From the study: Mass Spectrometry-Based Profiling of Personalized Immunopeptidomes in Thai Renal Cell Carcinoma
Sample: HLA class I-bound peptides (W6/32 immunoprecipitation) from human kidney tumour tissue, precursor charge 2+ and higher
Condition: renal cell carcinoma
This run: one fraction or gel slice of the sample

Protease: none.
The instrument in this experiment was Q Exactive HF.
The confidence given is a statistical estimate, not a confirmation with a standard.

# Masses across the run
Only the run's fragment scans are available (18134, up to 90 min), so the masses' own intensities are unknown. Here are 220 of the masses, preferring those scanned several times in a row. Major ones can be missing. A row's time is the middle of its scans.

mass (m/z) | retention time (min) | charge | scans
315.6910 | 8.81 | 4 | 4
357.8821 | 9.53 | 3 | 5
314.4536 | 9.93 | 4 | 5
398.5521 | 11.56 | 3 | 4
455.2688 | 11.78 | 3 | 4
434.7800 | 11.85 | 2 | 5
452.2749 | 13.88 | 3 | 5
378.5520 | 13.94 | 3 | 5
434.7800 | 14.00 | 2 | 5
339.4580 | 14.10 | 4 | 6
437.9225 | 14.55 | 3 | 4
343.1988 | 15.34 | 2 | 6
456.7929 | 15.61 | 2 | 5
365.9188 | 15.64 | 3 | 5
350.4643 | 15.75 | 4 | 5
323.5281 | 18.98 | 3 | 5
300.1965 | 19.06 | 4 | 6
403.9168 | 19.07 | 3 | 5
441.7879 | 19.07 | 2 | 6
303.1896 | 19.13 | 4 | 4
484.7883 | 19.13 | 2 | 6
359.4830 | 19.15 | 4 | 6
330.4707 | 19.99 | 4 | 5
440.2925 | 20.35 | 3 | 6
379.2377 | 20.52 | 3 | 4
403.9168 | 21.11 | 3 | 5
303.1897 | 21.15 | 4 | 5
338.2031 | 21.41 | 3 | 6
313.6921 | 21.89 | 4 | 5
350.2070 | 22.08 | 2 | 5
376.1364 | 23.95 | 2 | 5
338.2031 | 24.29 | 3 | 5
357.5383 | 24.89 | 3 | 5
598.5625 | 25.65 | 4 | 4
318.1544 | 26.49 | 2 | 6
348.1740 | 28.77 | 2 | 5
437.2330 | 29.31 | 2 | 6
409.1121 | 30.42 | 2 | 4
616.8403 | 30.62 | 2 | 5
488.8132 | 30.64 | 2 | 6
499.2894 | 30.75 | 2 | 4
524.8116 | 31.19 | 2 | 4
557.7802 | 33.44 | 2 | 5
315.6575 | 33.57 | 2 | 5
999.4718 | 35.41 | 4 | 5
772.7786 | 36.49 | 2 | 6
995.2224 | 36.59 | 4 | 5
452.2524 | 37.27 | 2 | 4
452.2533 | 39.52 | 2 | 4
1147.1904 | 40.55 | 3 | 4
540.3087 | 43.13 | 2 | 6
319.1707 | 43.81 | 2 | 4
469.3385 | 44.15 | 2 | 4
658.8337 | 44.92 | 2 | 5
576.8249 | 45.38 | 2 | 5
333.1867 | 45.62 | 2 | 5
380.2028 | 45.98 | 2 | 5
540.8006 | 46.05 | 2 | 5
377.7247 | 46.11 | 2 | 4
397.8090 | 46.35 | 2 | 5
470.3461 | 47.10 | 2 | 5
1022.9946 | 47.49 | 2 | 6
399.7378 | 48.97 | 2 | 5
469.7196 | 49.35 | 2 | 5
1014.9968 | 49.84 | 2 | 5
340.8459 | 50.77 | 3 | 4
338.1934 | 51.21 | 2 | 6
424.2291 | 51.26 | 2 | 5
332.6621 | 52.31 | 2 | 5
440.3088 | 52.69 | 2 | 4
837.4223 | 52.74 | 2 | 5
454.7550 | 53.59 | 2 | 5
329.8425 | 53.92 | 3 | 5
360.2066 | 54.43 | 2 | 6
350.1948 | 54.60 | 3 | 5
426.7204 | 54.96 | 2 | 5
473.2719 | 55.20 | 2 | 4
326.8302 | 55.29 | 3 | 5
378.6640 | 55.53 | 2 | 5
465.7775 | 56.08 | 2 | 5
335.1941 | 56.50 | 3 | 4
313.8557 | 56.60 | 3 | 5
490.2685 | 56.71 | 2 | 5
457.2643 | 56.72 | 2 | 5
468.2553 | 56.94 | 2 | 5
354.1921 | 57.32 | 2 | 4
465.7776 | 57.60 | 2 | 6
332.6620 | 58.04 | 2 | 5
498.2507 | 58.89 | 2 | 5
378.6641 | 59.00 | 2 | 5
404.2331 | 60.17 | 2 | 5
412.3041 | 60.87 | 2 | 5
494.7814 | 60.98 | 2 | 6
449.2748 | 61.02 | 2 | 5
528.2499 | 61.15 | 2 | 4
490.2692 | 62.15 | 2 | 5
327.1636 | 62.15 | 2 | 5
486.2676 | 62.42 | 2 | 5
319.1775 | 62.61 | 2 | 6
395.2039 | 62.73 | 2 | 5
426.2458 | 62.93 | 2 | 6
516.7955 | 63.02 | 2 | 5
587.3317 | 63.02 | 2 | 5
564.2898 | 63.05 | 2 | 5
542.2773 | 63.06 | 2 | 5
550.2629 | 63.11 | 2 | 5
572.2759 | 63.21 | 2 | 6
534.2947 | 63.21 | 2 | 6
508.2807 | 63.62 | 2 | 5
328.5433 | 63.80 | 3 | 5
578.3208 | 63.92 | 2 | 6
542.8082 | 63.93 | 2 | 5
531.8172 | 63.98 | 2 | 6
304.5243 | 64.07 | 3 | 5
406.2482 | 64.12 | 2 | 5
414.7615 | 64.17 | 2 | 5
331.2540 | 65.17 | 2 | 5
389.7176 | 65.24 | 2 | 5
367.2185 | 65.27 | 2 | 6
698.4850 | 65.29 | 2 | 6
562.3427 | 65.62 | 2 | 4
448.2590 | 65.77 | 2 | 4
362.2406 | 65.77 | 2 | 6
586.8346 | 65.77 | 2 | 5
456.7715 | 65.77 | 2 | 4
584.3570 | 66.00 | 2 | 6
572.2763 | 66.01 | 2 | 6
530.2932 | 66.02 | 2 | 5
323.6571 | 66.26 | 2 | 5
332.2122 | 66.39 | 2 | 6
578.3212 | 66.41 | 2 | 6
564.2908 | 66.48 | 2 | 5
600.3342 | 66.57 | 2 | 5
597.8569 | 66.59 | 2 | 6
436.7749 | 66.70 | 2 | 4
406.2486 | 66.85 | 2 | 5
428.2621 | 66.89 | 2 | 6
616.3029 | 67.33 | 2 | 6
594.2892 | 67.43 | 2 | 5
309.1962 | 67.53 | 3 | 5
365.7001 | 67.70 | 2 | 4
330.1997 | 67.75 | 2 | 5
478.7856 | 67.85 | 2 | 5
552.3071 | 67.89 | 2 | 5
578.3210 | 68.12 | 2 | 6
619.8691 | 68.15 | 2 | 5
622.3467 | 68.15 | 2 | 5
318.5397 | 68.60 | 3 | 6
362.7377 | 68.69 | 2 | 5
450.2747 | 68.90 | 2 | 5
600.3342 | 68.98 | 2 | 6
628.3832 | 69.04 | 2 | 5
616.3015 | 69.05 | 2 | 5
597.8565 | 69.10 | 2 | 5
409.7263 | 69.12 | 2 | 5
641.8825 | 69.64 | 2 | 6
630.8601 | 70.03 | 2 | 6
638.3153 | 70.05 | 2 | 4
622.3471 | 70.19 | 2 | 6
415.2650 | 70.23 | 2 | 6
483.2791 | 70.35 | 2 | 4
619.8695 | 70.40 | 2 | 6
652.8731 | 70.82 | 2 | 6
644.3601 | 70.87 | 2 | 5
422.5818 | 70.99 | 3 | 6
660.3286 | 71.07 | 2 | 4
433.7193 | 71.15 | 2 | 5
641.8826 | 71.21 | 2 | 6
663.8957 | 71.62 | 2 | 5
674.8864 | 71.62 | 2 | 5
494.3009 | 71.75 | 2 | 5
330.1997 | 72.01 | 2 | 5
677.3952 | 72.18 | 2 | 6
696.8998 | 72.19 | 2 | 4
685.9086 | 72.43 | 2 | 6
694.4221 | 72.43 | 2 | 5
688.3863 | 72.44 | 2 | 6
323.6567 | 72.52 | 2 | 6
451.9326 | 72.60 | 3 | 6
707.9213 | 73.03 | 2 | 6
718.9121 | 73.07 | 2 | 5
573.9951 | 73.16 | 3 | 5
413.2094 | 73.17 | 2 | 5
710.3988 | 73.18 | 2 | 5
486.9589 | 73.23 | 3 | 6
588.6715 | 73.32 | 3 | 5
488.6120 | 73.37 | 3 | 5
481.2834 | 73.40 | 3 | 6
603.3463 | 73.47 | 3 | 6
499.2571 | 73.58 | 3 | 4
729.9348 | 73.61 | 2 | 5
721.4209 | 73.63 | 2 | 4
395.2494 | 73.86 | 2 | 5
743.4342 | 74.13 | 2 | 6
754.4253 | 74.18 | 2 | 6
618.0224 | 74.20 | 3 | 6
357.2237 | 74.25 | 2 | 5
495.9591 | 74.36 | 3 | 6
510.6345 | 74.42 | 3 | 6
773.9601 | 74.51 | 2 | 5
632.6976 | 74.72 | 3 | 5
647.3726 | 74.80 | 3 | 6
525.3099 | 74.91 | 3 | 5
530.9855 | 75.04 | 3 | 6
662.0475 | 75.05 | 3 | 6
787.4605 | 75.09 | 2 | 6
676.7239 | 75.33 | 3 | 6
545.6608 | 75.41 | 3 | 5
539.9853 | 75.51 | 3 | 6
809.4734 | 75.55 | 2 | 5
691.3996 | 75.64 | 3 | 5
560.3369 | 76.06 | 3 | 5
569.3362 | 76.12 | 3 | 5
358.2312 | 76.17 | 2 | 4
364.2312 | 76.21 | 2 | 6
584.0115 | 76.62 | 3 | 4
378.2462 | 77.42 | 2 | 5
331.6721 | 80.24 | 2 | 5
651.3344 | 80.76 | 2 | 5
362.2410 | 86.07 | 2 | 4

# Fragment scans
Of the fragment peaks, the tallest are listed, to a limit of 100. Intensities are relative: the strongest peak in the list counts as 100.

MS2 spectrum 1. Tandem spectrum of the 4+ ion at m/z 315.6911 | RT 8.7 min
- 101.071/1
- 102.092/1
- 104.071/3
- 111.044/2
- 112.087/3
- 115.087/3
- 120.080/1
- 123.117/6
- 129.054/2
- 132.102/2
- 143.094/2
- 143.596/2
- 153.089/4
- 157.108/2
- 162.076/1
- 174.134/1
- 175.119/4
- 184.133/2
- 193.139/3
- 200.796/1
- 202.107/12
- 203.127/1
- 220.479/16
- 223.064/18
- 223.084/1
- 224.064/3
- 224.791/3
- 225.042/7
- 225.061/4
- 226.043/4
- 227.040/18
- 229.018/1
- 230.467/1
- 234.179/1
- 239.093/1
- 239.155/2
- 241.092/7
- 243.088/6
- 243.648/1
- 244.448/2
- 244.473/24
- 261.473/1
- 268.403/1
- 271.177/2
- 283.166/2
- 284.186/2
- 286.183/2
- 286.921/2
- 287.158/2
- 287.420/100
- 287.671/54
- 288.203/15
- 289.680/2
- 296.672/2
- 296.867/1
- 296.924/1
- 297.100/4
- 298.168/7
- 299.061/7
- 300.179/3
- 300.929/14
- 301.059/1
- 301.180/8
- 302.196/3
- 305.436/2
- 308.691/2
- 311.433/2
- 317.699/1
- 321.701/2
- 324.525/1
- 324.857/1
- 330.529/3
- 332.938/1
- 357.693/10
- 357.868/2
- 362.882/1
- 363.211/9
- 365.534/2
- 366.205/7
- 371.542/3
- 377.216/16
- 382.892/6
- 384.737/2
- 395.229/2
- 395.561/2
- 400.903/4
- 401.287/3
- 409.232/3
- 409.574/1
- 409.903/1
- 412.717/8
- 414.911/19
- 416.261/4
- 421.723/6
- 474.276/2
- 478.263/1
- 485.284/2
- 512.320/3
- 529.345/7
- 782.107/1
Top candidate: RRFRDQIRL
Confidence: 0.95
Close rivals: none in contention
Source protein: Basement membrane-specific heparan sulfate proteoglycan core protein (HSPG2, P98160)
Interpreted peaks:
y1 132.102
y2 288.203
y3 401.287
y4 529.345
y7(2+) 474.276
b2(2+) 157.108
b4(2+) 308.691
b5(2+) 366.205
b5(3+) 244.473
b6(3+) 287.158
b7(3+) 324.857
y2-17 271.177
y4-17 512.320
b4-17(2+) 300.179
b5-17(2+) 357.693
b6-17(2+) 421.723
b7-17(2+) 478.263
precursor-17(4+) 311.433
imm. Q 101.071
imm. R-17 112.087
imm. F 120.080

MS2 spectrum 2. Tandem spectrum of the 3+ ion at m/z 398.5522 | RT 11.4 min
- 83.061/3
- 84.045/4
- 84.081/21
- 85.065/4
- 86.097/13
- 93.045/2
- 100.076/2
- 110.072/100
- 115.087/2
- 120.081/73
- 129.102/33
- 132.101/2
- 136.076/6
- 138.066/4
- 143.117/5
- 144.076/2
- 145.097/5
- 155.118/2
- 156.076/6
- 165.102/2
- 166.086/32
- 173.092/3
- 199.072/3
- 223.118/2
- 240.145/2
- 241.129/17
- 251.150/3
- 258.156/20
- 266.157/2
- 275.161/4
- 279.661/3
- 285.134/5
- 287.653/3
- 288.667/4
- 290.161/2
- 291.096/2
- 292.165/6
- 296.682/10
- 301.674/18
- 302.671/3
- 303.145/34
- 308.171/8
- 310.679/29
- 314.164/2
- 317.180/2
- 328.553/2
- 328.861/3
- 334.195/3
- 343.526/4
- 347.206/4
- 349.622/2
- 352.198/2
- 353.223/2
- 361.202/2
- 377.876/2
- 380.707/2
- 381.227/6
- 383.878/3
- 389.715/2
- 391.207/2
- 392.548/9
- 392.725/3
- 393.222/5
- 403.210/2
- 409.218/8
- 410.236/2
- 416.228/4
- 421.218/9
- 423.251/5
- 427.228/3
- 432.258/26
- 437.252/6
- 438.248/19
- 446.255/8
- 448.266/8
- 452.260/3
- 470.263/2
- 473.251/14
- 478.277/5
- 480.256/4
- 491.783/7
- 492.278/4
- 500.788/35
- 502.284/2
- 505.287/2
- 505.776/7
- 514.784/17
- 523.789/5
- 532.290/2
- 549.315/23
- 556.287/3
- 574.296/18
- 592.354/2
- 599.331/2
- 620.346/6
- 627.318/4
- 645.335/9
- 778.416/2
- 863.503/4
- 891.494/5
Top candidate: TRYKATGLHF
Confidence: 0.99
Close rivals: none in contention
Source protein: Ras GTPase-activating-like protein IQGAP1 (IQGAP1, P46940)
Interpreted peaks:
y1 166.086
y2 303.145
y3 416.228
y4 473.251
y5 574.296
y5(2+) 287.653
y6 645.335
b2 258.156
b3 421.218
b4 549.315
b4(2+) 275.161
b5 620.346
b5(2+) 310.679
b6(2+) 361.202
b7 778.416
b7(2+) 389.715
b8(2+) 446.255
b9(2+) 514.784
y2-18 285.134
y5-18 556.287
y6-18 627.318
y6-18(2+) 314.164
b2-18 240.145
b2-17 241.129
b3-18 403.210
b4-17 532.290
b4-18(2+) 266.157
b5-18(2+) 301.674
b6-18(2+) 352.198
b7-18(2+) 380.707
b8-18(2+) 437.252
b9-18(2+) 505.776
a3 393.222
a5 592.354
precursor-18(3+) 392.548
AT-28 internal 145.097
AT internal 173.092
LH internal 251.150
YK internal 292.165
GLH internal 308.171
TGLH internal 409.218
RYK internal 448.266
imm. K-17 84.081
imm. L/I 86.097
imm. H 110.072
imm. F 120.081
imm. Y 136.076

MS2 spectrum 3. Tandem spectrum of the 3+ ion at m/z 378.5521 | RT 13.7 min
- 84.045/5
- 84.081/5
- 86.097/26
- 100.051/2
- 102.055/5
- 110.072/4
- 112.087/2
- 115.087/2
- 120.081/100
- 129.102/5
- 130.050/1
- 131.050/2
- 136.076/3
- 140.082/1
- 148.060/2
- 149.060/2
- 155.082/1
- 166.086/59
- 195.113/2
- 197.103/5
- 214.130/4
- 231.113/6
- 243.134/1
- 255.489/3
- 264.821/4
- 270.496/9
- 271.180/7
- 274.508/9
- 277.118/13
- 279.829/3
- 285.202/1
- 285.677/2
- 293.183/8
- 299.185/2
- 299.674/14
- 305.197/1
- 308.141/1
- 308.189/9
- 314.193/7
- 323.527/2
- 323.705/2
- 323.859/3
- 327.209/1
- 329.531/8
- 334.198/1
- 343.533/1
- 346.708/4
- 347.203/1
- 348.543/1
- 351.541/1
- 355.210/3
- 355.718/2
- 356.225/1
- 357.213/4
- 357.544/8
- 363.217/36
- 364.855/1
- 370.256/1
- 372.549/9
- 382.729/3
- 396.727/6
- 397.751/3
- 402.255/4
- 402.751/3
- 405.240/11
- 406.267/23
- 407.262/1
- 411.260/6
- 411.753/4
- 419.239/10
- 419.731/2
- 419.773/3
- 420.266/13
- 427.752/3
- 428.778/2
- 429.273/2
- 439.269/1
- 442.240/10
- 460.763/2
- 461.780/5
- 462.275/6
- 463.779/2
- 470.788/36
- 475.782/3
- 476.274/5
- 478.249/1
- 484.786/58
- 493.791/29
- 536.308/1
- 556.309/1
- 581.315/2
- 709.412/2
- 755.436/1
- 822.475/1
Top candidate: GRLDRKIEF
Confidence: 0.75
Close rivals: GRIDRKIEF (prob. 0.25)
Source protein: 26S proteasome regulatory subunit 6A (PSMC3, P17980) (or a close relative)
Interpreted peaks, assuming the first:
y1 166.086
y4 536.308
y5(2+) 346.708
y7(2+) 460.763
b2 214.130
b4 442.240
b5(2+) 299.674
b7(2+) 420.266
b8(2+) 484.786
y2-18 277.118
b2-17 197.103
b5-17 581.315
b6-17 709.412
b6-17(2+) 355.210
b7-18(2+) 411.260
b7-17(2+) 411.753
b8-18(2+) 475.782
b8-17(2+) 476.274
precursor-18(3+) 372.549
IE internal 243.134
RK internal 285.202
imm. E-18 84.045
imm. K-17 84.081
imm. L/I 86.097
imm. E 102.055
imm. R-17 112.087
imm. F 120.081

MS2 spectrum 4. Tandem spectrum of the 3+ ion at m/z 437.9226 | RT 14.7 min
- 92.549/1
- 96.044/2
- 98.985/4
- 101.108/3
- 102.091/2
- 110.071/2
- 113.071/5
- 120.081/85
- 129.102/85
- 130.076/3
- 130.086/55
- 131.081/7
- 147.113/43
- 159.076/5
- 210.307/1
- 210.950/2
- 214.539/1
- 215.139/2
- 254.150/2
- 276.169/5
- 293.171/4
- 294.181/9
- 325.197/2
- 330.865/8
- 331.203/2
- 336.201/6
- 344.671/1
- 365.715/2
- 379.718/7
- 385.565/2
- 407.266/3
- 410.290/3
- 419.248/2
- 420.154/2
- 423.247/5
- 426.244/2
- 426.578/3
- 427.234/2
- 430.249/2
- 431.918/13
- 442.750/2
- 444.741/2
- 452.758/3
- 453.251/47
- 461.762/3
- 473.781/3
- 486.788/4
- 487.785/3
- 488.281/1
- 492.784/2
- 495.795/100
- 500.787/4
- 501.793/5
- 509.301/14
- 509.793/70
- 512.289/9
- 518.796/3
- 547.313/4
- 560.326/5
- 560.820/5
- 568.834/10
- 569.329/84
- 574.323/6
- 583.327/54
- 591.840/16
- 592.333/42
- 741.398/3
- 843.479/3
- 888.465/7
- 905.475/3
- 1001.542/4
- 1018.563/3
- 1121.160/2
Top candidate: GTIRSRSFIFK
Confidence: 0.99
Close rivals: none in contention
Source protein: Dual adapter for phosphotyrosine and 3-phosphotyrosine and 3-phosphoinositide (DAPP1, Q9UN19)
Interpreted peaks:
y1 147.113
y2 294.181
y3 407.266
y7(2+) 442.750
b2 159.076
b6(2+) 336.201
b7(2+) 379.718
b8(2+) 453.251
b9(2+) 509.793
b10(2+) 583.327
y1-18 129.102
y1-17 130.086
y2-18 276.169
y8-17(2+) 512.289
y9-17(2+) 568.834
b3-18 254.150
b7-17 741.398
b8-17 888.465
b8-17(2+) 444.741
b9-18(2+) 500.787
b10-18(2+) 574.323
a2 131.081
precursor-18(3+) 431.918
TI internal 215.139
imm. K 101.108
imm. F 120.081

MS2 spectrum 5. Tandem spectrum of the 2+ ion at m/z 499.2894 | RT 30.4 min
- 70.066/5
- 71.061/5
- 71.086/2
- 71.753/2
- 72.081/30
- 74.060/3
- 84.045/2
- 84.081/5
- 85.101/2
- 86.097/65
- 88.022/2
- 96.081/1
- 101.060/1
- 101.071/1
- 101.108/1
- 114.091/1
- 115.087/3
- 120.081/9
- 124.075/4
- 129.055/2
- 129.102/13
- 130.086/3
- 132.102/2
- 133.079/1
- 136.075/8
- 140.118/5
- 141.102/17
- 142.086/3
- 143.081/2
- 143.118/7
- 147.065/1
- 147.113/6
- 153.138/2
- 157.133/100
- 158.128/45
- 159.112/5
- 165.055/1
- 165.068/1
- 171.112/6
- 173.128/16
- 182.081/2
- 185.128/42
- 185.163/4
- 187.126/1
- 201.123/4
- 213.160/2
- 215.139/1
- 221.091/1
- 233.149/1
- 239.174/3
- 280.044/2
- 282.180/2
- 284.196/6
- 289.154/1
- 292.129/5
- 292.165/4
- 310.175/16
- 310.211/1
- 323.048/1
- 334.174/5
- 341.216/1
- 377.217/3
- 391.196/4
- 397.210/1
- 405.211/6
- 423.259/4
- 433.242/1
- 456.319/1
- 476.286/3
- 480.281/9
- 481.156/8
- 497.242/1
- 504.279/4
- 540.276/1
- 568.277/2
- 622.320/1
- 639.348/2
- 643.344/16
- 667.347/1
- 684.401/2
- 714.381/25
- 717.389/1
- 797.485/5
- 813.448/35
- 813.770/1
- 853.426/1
Top candidate: AIVAYGLYK
Confidence: 0.99
Close rivals: none in contention
Source protein: HIG1 domain family member 1A, mitochondrial (HIGD1A, Q9Y241)
Interpreted peaks:
y1 147.113
y2 310.175
y3 423.259
y4 480.281
y5 643.344
y6 714.381
y7 813.448
b2 185.128
b3 284.196
y1-18 129.102
y1-17 130.086
y2-18 292.165
a2 157.133
VA-28 internal 143.118
VA internal 171.112
IV-28 internal 185.163
IV internal 213.160
YG internal 221.091
AYG internal 292.129
VAY internal 334.174
VAYG internal 391.196
AYGL internal 405.211
YGLY internal 497.242
imm. V 72.081
imm. K-17 84.081
imm. L/I 86.097
imm. K 101.108
imm. Y 136.075

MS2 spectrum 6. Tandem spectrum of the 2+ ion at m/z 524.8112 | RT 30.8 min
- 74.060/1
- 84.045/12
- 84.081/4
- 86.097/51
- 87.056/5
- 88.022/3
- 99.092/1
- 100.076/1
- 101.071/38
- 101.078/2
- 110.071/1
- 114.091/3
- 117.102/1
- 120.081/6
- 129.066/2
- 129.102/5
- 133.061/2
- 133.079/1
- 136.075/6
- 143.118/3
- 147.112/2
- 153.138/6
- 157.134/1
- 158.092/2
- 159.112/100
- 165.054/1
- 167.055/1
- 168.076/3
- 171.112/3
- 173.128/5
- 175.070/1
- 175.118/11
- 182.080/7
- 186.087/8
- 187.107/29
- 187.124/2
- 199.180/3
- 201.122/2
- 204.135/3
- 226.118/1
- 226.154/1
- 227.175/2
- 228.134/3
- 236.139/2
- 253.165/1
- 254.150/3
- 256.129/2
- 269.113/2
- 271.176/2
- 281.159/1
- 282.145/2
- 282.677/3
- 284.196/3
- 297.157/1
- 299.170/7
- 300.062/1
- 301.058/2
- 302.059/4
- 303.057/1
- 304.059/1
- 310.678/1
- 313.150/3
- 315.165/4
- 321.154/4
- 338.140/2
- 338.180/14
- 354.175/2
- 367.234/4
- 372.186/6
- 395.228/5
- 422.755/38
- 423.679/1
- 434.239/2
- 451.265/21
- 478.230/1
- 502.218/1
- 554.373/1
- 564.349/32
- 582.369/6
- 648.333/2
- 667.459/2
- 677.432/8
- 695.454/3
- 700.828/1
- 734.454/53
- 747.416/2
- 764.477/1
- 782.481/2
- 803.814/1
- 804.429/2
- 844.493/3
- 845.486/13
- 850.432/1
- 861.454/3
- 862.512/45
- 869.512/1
Top candidate: SVQGIIIYR
Confidence: 0.99
Close rivals: none in contention
Source protein: ADP/ATP translocase 1 (SLC25A4, P12235) (or a close relative)
Interpreted peaks:
y1 175.118
y2 338.180
y3 451.265
y4 564.349
y4(2+) 282.677
y5 677.432
y6 734.454
y7 862.512
b2 187.107
b3 315.165
b4 372.186
y1-17 158.092
y2-17 321.154
y3-17 434.239
y7-17 845.486
b3-18 297.157
b4-18 354.175
a2 159.112
GI-28 internal 143.118
GI internal 171.112
QG internal 186.087
II-28 internal 199.180
II internal 227.175
VQ internal 228.134
GII internal 284.196
QGI internal 299.170
imm. Q-17 84.045
imm. L/I 86.097
imm. Q 101.071
imm. Y 136.075

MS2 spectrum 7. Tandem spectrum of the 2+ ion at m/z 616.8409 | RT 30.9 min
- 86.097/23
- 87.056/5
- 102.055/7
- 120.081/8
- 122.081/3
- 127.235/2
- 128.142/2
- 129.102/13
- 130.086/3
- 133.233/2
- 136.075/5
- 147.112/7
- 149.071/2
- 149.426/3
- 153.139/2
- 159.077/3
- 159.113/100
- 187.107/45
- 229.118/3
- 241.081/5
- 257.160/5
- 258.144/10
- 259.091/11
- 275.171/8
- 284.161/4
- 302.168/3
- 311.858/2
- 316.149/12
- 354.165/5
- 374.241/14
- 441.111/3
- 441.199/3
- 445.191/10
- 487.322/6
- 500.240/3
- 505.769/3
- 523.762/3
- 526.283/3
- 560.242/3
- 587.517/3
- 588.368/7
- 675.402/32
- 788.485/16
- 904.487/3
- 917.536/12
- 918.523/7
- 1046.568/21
Top candidate: SVEEISTLVQK
Confidence: 0.99
Close rivals: none in contention
Source protein: Large ribosomal subunit protein mL43 (MRPL43, Q8N983)
Interpreted peaks:
y1 147.112
y2 275.171
y3 374.241
y4 487.322
y5 588.368
y6 675.402
y7 788.485
y8 917.536
y9 1046.568
b2 187.107
b3 316.149
b4 445.191
y1-18 129.102
y1-17 130.086
y2-18 257.160
y2-17 258.144
a2 159.113
VE internal 229.118
EE-18 internal 241.081
EE internal 259.091
IST-18 internal 284.161
IST internal 302.168
imm. L/I 86.097
imm. E 102.055

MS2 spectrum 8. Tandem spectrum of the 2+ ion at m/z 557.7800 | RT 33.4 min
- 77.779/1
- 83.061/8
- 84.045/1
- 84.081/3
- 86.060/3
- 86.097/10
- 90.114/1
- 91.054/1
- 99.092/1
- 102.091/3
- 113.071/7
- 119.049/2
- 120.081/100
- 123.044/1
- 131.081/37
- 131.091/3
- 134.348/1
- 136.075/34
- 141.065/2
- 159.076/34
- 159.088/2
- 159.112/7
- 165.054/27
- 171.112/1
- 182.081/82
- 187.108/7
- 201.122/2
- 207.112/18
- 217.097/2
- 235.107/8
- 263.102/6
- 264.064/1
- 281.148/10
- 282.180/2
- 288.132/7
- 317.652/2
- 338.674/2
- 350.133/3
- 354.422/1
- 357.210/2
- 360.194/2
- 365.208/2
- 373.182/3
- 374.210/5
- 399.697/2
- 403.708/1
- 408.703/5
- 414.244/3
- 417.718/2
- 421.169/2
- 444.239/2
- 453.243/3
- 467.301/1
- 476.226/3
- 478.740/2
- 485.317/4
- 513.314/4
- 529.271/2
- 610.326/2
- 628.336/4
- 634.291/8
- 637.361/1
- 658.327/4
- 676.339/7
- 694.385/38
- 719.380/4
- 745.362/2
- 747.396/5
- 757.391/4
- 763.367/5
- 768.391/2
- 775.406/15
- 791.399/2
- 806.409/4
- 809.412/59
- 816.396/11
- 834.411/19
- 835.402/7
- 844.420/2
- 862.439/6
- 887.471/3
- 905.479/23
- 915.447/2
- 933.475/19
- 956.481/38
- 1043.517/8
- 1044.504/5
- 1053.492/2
Top candidate: ASFDGRISVY
Confidence: 0.99
Close rivals: none in contention
Source protein: Protein transport protein Sec31A (SEC31A, O94979)
Interpreted peaks:
y1 182.081
y2 281.148
y5 637.361
y6 694.385
y7 809.412
y8 956.481
y8(2+) 478.740
y9 1043.517
b2 159.076
b4 421.169
b6 634.291
b6(2+) 317.652
b8 834.411
b9 933.475
y7-18 791.399
b2-18 141.065
b3-18 288.132
b8-18 816.396
b8-18(2+) 408.703
a2 131.081
a8 806.409
a9 905.479
SV-28 internal 159.112
SV internal 187.108
IS internal 201.122
SF-28 internal 207.112
SF-18 internal 217.097
SF internal 235.107
FD internal 263.102
SFD internal 350.133
GRIS internal 414.244
FDGR internal 476.226
imm. L/I 86.097
imm. F 120.081
imm. Y 136.075

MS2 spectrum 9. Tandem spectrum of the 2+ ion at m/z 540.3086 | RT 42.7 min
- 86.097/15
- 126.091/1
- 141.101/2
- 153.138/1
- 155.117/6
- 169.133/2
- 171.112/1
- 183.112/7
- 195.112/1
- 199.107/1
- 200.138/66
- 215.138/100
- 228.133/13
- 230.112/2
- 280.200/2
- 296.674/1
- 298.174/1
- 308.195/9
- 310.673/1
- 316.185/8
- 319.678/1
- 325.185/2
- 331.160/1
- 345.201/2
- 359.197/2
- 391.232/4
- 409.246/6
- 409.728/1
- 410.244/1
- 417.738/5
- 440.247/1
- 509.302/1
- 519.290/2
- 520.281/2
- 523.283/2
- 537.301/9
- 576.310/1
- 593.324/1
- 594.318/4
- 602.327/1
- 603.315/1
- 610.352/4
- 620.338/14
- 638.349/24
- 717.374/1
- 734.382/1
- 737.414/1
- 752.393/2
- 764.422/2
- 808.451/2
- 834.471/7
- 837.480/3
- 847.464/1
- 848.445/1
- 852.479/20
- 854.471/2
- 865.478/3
Top candidate: NIPPLTQTPV
Confidence: 0.90
Close rivals: none in contention
Source protein: Beta-casein (CSN2, P02666, Bos taurus), a common contaminant
Interpreted peaks:
y2 215.138
y3 316.185
y8 852.479
b2 228.133
b3 325.185
b7 764.422
b8 865.478
y3-18 298.174
y7-18 737.414
y8-18 834.471
b8-18 847.464
b8-17 848.445
a2 200.138
a8 837.480
TP-28 internal 171.112
PP internal 195.112
TP internal 199.107
TQ internal 230.112
IPP internal 308.195
TQT internal 331.160
PLTQ internal 440.247
PPLTQ internal 537.301
PPLTQT internal 638.349
imm. L/I 86.097

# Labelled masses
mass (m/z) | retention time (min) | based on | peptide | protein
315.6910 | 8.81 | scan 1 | RRFRDQIRL | HSPG2
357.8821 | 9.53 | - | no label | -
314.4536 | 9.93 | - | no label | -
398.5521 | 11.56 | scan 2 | TRYKATGLHF | IQGAP1
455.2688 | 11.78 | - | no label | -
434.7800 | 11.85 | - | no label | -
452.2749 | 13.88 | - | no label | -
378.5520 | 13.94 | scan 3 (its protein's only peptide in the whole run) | GRLDRKIEF (I or L uncertain) | PSMC3 (or a close relative) (rests on one peptide)
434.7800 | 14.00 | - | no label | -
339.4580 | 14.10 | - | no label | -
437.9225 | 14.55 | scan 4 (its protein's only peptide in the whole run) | GTIRSRSFIFK | DAPP1 (rests on one peptide)
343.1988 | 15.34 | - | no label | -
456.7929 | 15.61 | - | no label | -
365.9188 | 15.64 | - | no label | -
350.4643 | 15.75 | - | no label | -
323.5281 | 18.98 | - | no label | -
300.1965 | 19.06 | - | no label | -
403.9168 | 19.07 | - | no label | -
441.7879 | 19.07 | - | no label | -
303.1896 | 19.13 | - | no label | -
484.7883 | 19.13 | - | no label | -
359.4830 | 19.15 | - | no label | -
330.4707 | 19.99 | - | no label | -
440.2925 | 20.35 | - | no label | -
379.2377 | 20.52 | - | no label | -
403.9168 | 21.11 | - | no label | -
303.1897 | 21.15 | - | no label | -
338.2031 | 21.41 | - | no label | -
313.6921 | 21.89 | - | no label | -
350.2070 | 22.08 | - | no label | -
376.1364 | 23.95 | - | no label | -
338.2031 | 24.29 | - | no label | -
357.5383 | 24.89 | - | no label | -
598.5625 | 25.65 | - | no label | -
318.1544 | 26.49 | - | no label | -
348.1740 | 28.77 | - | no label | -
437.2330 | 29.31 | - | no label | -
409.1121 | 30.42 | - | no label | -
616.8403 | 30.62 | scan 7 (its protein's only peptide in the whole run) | SVEEISTLVQK | MRPL43 (rests on one peptide)
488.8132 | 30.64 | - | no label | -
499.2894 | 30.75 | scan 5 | AIVAYGLYK | HIGD1A
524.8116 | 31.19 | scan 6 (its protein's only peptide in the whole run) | SVQGIIIYR | SLC25A4 (or a close relative) (rests on one peptide)
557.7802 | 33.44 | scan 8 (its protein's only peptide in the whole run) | ASFDGRISVY | SEC31A (rests on one peptide)
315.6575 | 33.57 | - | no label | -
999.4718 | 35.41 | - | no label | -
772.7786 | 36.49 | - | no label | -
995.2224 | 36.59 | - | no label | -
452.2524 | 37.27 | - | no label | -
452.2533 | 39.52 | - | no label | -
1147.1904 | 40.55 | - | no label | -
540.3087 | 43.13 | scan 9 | NIPPLTQTPV | CSN2 of Bos taurus, a contaminant
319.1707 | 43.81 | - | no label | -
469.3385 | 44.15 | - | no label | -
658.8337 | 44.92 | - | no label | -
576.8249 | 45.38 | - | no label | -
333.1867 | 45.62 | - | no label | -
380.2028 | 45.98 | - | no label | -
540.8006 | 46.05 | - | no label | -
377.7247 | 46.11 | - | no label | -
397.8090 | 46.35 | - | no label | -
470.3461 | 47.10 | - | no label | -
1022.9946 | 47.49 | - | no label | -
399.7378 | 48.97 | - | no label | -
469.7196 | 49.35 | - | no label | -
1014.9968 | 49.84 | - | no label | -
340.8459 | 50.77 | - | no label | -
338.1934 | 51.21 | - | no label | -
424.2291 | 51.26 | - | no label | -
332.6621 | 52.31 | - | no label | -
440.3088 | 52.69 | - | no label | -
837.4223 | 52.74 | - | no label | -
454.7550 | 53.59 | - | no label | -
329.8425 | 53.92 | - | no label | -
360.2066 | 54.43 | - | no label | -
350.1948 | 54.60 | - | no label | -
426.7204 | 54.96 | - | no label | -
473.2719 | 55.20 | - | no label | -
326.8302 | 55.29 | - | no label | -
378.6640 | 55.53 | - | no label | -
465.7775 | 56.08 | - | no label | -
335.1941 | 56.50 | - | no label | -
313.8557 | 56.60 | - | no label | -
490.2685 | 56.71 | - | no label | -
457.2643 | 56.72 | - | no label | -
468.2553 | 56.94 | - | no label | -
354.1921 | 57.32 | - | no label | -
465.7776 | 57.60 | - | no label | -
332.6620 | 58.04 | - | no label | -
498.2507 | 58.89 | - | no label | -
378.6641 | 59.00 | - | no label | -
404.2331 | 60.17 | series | probably an ethoxylated polymer, one of a series 44.026 Da apart in neutral mass | -
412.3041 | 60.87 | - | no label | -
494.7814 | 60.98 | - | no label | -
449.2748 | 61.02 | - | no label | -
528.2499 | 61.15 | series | probably an ethoxylated polymer, one of a series 44.026 Da apart in neutral mass | -
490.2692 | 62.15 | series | probably an ethoxylated polymer, one of a series 44.026 Da apart in neutral mass | -
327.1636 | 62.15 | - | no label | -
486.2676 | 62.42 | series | probably an ethoxylated polymer, one of a series 44.026 Da apart in neutral mass | -
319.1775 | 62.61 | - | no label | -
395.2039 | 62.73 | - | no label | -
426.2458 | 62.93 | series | probably an ethoxylated polymer, one of a series 44.026 Da apart in neutral mass | -
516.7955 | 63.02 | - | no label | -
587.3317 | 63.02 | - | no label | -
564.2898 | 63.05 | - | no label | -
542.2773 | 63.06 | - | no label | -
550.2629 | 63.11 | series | probably an ethoxylated polymer, one of a series 44.026 Da apart in neutral mass | -
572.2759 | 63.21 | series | probably an ethoxylated polymer, one of a series 44.026 Da apart in neutral mass | -
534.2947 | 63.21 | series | probably an ethoxylated polymer, one of a series 44.026 Da apart in neutral mass | -
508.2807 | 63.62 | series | probably an ethoxylated polymer, one of a series 44.026 Da apart in neutral mass | -
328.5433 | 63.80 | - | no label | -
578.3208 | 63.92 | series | probably an ethoxylated polymer, one of a series 44.026 Da apart in neutral mass | -
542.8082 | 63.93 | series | probably an ethoxylated polymer, one of a series 44.026 Da apart in neutral mass | -
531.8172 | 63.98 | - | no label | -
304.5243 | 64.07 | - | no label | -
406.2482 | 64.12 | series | probably an ethoxylated polymer, one of a series 44.026 Da apart in neutral mass | -
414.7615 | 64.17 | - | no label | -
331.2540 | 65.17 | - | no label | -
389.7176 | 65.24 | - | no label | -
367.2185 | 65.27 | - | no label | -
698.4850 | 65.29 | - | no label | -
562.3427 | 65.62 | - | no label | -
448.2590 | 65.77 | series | probably an ethoxylated polymer, one of a series 44.026 Da apart in neutral mass | -
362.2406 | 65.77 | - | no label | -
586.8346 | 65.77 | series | probably an ethoxylated polymer, one of a series 44.026 Da apart in neutral mass | -
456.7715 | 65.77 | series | probably an ethoxylated polymer, one of a series 44.026 Da apart in neutral mass | -
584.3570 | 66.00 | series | probably an ethoxylated polymer, one of a series 44.026 Da apart in neutral mass | -
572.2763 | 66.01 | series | probably an ethoxylated polymer, one of a series 44.026 Da apart in neutral mass | -
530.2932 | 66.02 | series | probably an ethoxylated polymer, one of a series 44.026 Da apart in neutral mass | -
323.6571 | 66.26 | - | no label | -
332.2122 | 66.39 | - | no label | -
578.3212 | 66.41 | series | probably an ethoxylated polymer, one of a series 44.026 Da apart in neutral mass | -
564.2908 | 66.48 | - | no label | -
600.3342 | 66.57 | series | probably an ethoxylated polymer, one of a series 44.026 Da apart in neutral mass | -
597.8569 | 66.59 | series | probably an ethoxylated polymer, one of a series 44.026 Da apart in neutral mass | -
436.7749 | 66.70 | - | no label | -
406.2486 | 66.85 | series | probably an ethoxylated polymer, one of a series 44.026 Da apart in neutral mass | -
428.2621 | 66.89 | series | probably an ethoxylated polymer, one of a series 44.026 Da apart in neutral mass | -
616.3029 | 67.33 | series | probably an ethoxylated polymer, one of a series 44.026 Da apart in neutral mass | -
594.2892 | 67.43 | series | probably an ethoxylated polymer, one of a series 44.026 Da apart in neutral mass | -
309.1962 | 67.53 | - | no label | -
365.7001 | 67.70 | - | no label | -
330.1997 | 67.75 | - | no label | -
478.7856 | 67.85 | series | probably an ethoxylated polymer, one of a series 44.026 Da apart in neutral mass | -
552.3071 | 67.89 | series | probably an ethoxylated polymer, one of a series 44.026 Da apart in neutral mass | -
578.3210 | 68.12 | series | probably an ethoxylated polymer, one of a series 44.026 Da apart in neutral mass | -
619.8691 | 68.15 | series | probably an ethoxylated polymer, one of a series 44.026 Da apart in neutral mass | -
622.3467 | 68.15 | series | probably an ethoxylated polymer, one of a series 44.026 Da apart in neutral mass | -
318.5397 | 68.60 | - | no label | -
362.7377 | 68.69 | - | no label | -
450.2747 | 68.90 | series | probably an ethoxylated polymer, one of a series 44.026 Da apart in neutral mass | -
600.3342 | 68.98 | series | probably an ethoxylated polymer, one of a series 44.026 Da apart in neutral mass | -
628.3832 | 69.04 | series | probably an ethoxylated polymer, one of a series 44.026 Da apart in neutral mass | -
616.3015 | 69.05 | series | probably an ethoxylated polymer, one of a series 44.026 Da apart in neutral mass | -
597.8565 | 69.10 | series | probably an ethoxylated polymer, one of a series 44.026 Da apart in neutral mass | -
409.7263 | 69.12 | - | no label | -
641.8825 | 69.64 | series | probably an ethoxylated polymer, one of a series 44.026 Da apart in neutral mass | -
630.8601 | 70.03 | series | probably an ethoxylated polymer, one of a series 44.026 Da apart in neutral mass | -
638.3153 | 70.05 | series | probably an ethoxylated polymer, one of a series 44.026 Da apart in neutral mass | -
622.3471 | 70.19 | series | probably an ethoxylated polymer, one of a series 44.026 Da apart in neutral mass | -
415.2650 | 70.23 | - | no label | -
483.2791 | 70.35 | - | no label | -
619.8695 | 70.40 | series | probably an ethoxylated polymer, one of a series 44.026 Da apart in neutral mass | -
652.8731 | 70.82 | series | probably an ethoxylated polymer, one of a series 44.026 Da apart in neutral mass | -
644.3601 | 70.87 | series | probably an ethoxylated polymer, one of a series 44.026 Da apart in neutral mass | -
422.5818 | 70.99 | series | probably an ethoxylated polymer, one of a series 44.026 Da apart in neutral mass | -
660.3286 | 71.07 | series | probably an ethoxylated polymer, one of a series 44.026 Da apart in neutral mass | -
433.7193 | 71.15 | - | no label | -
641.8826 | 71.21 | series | probably an ethoxylated polymer, one of a series 44.026 Da apart in neutral mass | -
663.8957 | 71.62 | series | probably an ethoxylated polymer, one of a series 44.026 Da apart in neutral mass | -
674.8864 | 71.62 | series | probably an ethoxylated polymer, one of a series 44.026 Da apart in neutral mass | -
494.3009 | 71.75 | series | probably an ethoxylated polymer, one of a series 44.026 Da apart in neutral mass | -
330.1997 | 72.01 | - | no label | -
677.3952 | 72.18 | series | probably an ethoxylated polymer, one of a series 44.026 Da apart in neutral mass | -
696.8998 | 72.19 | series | probably an ethoxylated polymer, one of a series 44.026 Da apart in neutral mass | -
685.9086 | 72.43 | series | probably an ethoxylated polymer, one of a series 44.026 Da apart in neutral mass | -
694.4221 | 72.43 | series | probably an ethoxylated polymer, one of a series 44.026 Da apart in neutral mass | -
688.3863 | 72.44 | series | probably an ethoxylated polymer, one of a series 44.026 Da apart in neutral mass | -
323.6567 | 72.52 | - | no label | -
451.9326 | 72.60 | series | probably an ethoxylated polymer, one of a series 44.026 Da apart in neutral mass | -
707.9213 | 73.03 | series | probably an ethoxylated polymer, one of a series 44.026 Da apart in neutral mass | -
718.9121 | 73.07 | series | probably an ethoxylated polymer, one of a series 44.026 Da apart in neutral mass | -
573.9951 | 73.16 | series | probably an ethoxylated polymer, one of a series 44.026 Da apart in neutral mass | -
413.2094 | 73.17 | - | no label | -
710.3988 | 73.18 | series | probably an ethoxylated polymer, one of a series 44.026 Da apart in neutral mass | -
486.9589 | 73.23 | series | probably an ethoxylated polymer, one of a series 44.026 Da apart in neutral mass | -
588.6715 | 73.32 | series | probably an ethoxylated polymer, one of a series 44.026 Da apart in neutral mass | -
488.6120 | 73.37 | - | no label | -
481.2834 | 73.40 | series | probably an ethoxylated polymer, one of a series 44.026 Da apart in neutral mass | -
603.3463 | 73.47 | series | probably an ethoxylated polymer, one of a series 44.026 Da apart in neutral mass | -
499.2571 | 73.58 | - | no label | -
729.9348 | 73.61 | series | probably an ethoxylated polymer, one of a series 44.026 Da apart in neutral mass | -
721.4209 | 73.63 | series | probably an ethoxylated polymer, one of a series 44.026 Da apart in neutral mass | -
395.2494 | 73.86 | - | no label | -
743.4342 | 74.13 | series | probably an ethoxylated polymer, one of a series 44.026 Da apart in neutral mass | -
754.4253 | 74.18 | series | probably an ethoxylated polymer, one of a series 44.026 Da apart in neutral mass | -
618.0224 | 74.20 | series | probably an ethoxylated polymer, one of a series 44.026 Da apart in neutral mass | -
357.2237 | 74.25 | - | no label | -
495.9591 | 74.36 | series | probably an ethoxylated polymer, one of a series 44.026 Da apart in neutral mass | -
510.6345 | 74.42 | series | probably an ethoxylated polymer, one of a series 44.026 Da apart in neutral mass | -
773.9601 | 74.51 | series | probably an ethoxylated polymer, one of a series 44.026 Da apart in neutral mass | -
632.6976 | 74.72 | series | probably an ethoxylated polymer, one of a series 44.026 Da apart in neutral mass | -
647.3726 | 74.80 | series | probably an ethoxylated polymer, one of a series 44.026 Da apart in neutral mass | -
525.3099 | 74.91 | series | probably an ethoxylated polymer, one of a series 44.026 Da apart in neutral mass | -
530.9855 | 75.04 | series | probably an ethoxylated polymer, one of a series 44.026 Da apart in neutral mass | -
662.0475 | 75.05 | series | probably an ethoxylated polymer, one of a series 44.026 Da apart in neutral mass | -
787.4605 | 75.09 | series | probably an ethoxylated polymer, one of a series 44.026 Da apart in neutral mass | -
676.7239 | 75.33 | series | probably an ethoxylated polymer, one of a series 44.026 Da apart in neutral mass | -
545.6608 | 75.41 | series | probably an ethoxylated polymer, one of a series 44.026 Da apart in neutral mass | -
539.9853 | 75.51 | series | probably an ethoxylated polymer, one of a series 44.026 Da apart in neutral mass | -
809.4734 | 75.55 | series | probably an ethoxylated polymer, one of a series 44.026 Da apart in neutral mass | -
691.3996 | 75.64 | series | probably an ethoxylated polymer, one of a series 44.026 Da apart in neutral mass | -
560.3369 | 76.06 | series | probably an ethoxylated polymer, one of a series 44.026 Da apart in neutral mass | -
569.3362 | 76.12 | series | probably an ethoxylated polymer, one of a series 44.026 Da apart in neutral mass | -
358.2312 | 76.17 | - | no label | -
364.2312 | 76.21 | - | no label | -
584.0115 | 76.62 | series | probably an ethoxylated polymer, one of a series 44.026 Da apart in neutral mass | -
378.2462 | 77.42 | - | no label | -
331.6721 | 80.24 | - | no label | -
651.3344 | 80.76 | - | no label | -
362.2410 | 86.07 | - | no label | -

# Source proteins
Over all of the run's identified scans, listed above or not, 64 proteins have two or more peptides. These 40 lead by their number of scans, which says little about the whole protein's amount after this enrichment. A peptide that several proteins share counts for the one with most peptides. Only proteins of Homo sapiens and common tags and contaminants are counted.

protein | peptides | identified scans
Heat shock cognate 71 kDa protein (HSPA8, P11142) | 2 | 13
Vimentin (VIM, P08670) | 6 | 7
Fibrinogen gamma chain (FGG, P02679) | 4 | 7
Beta-casein (CSN2, P02666, Bos taurus), a common contaminant | 4 | 7
Plasmanylethanolamine desaturase 1 (PEDS1, A5PLL7) | 2 | 7
Mitochondrial import inner membrane translocase subunit Tim23B (TIMM23B, Q5SRD1) (or a close relative) | 2 | 7
Basement membrane-specific heparan sulfate proteoglycan core protein (HSPG2, P98160) | 4 | 6
Double-stranded RNA-binding protein Staufen homolog 1 (STAU1, O95793) | 3 | 6
Nesprin-2 (SYNE2, Q8WXH0) | 3 | 6
Ras GTPase-activating-like protein IQGAP1 (IQGAP1, P46940) | 2 | 6
Endoplasmic reticulum chaperone BiP (HSPA5, P11021) | 2 | 6
Actin, cytoplasmic 2 (ACTG1, P63261) (or a close relative) | 4 | 5
E3 ubiquitin-protein ligase RNF213 (RNF213, Q63HN8) | 3 | 5
Chromobox protein homolog 6 (CBX6, O95503) | 2 | 5
Small ribosomal subunit protein uS14 (RPS29, P62273) | 2 | 5
Alpha-actinin-4 (ACTN4, O43707) | 2 | 5
Pre-rRNA-processing protein TSR1 homolog (TSR1, Q2NL82) | 2 | 5
L-lactate dehydrogenase A chain (LDHA, P00338) | 2 | 5
Perilipin-2 (PLIN2, Q99541) | 2 | 5
Histone H2A type 1-B/E (H2AC4, P04908) (or a close relative) | 3 | 4
CD109 antigen (CD109, Q6YHK3) | 3 | 4
Coatomer subunit alpha (COPA, P53621) | 3 | 4
Proteasome subunit beta type-3 (PSMB3, P49720) | 2 | 4
eIF5-mimic protein 2 (BZW1, Q7L1Q6) | 2 | 4
Golgi pH regulator A (GPR89A, B7ZAQ6) | 2 | 4
Cathepsin D (CTSD, P07339) | 2 | 4
HIG1 domain family member 1A, mitochondrial (HIGD1A, Q9Y241) | 2 | 4
Short-chain dehydrogenase/reductase 3 (DHRS3, O75911) | 2 | 4
Mortality factor 4-like protein 1 (MORF4L1, Q9UBU8) | 2 | 4
SEC14-like protein 1 (SEC14L1, Q92503) | 2 | 4
Probable phospholipid-transporting ATPase IIA (ATP9A, O75110) (or a close relative) | 3 | 3
Talin-1 (TLN1, Q9Y490) | 3 | 3
Eukaryotic initiation factor 4A-I (EIF4A1, P60842) | 2 | 3
cAMP-dependent protein kinase type I-beta regulatory subunit (PRKAR1B, P31321) (or a close relative) | 2 | 3
T-complex protein 1 subunit zeta (CCT6A, P40227) | 2 | 3
Putative inactive carbonic anhydrase 5B-like protein (CA5BP1, Q8WTZ4) | 2 | 3
Sialoadhesin (SIGLEC1, Q9BZZ2) | 2 | 3
Fructose-bisphosphate aldolase A (ALDOA, P04075) | 2 | 3
E3 SUMO-protein ligase RanBP2 (RANBP2, P49792) | 2 | 3
Cytoplasmic FMR1-interacting protein 1 (CYFIP1, Q7L576) | 2 | 3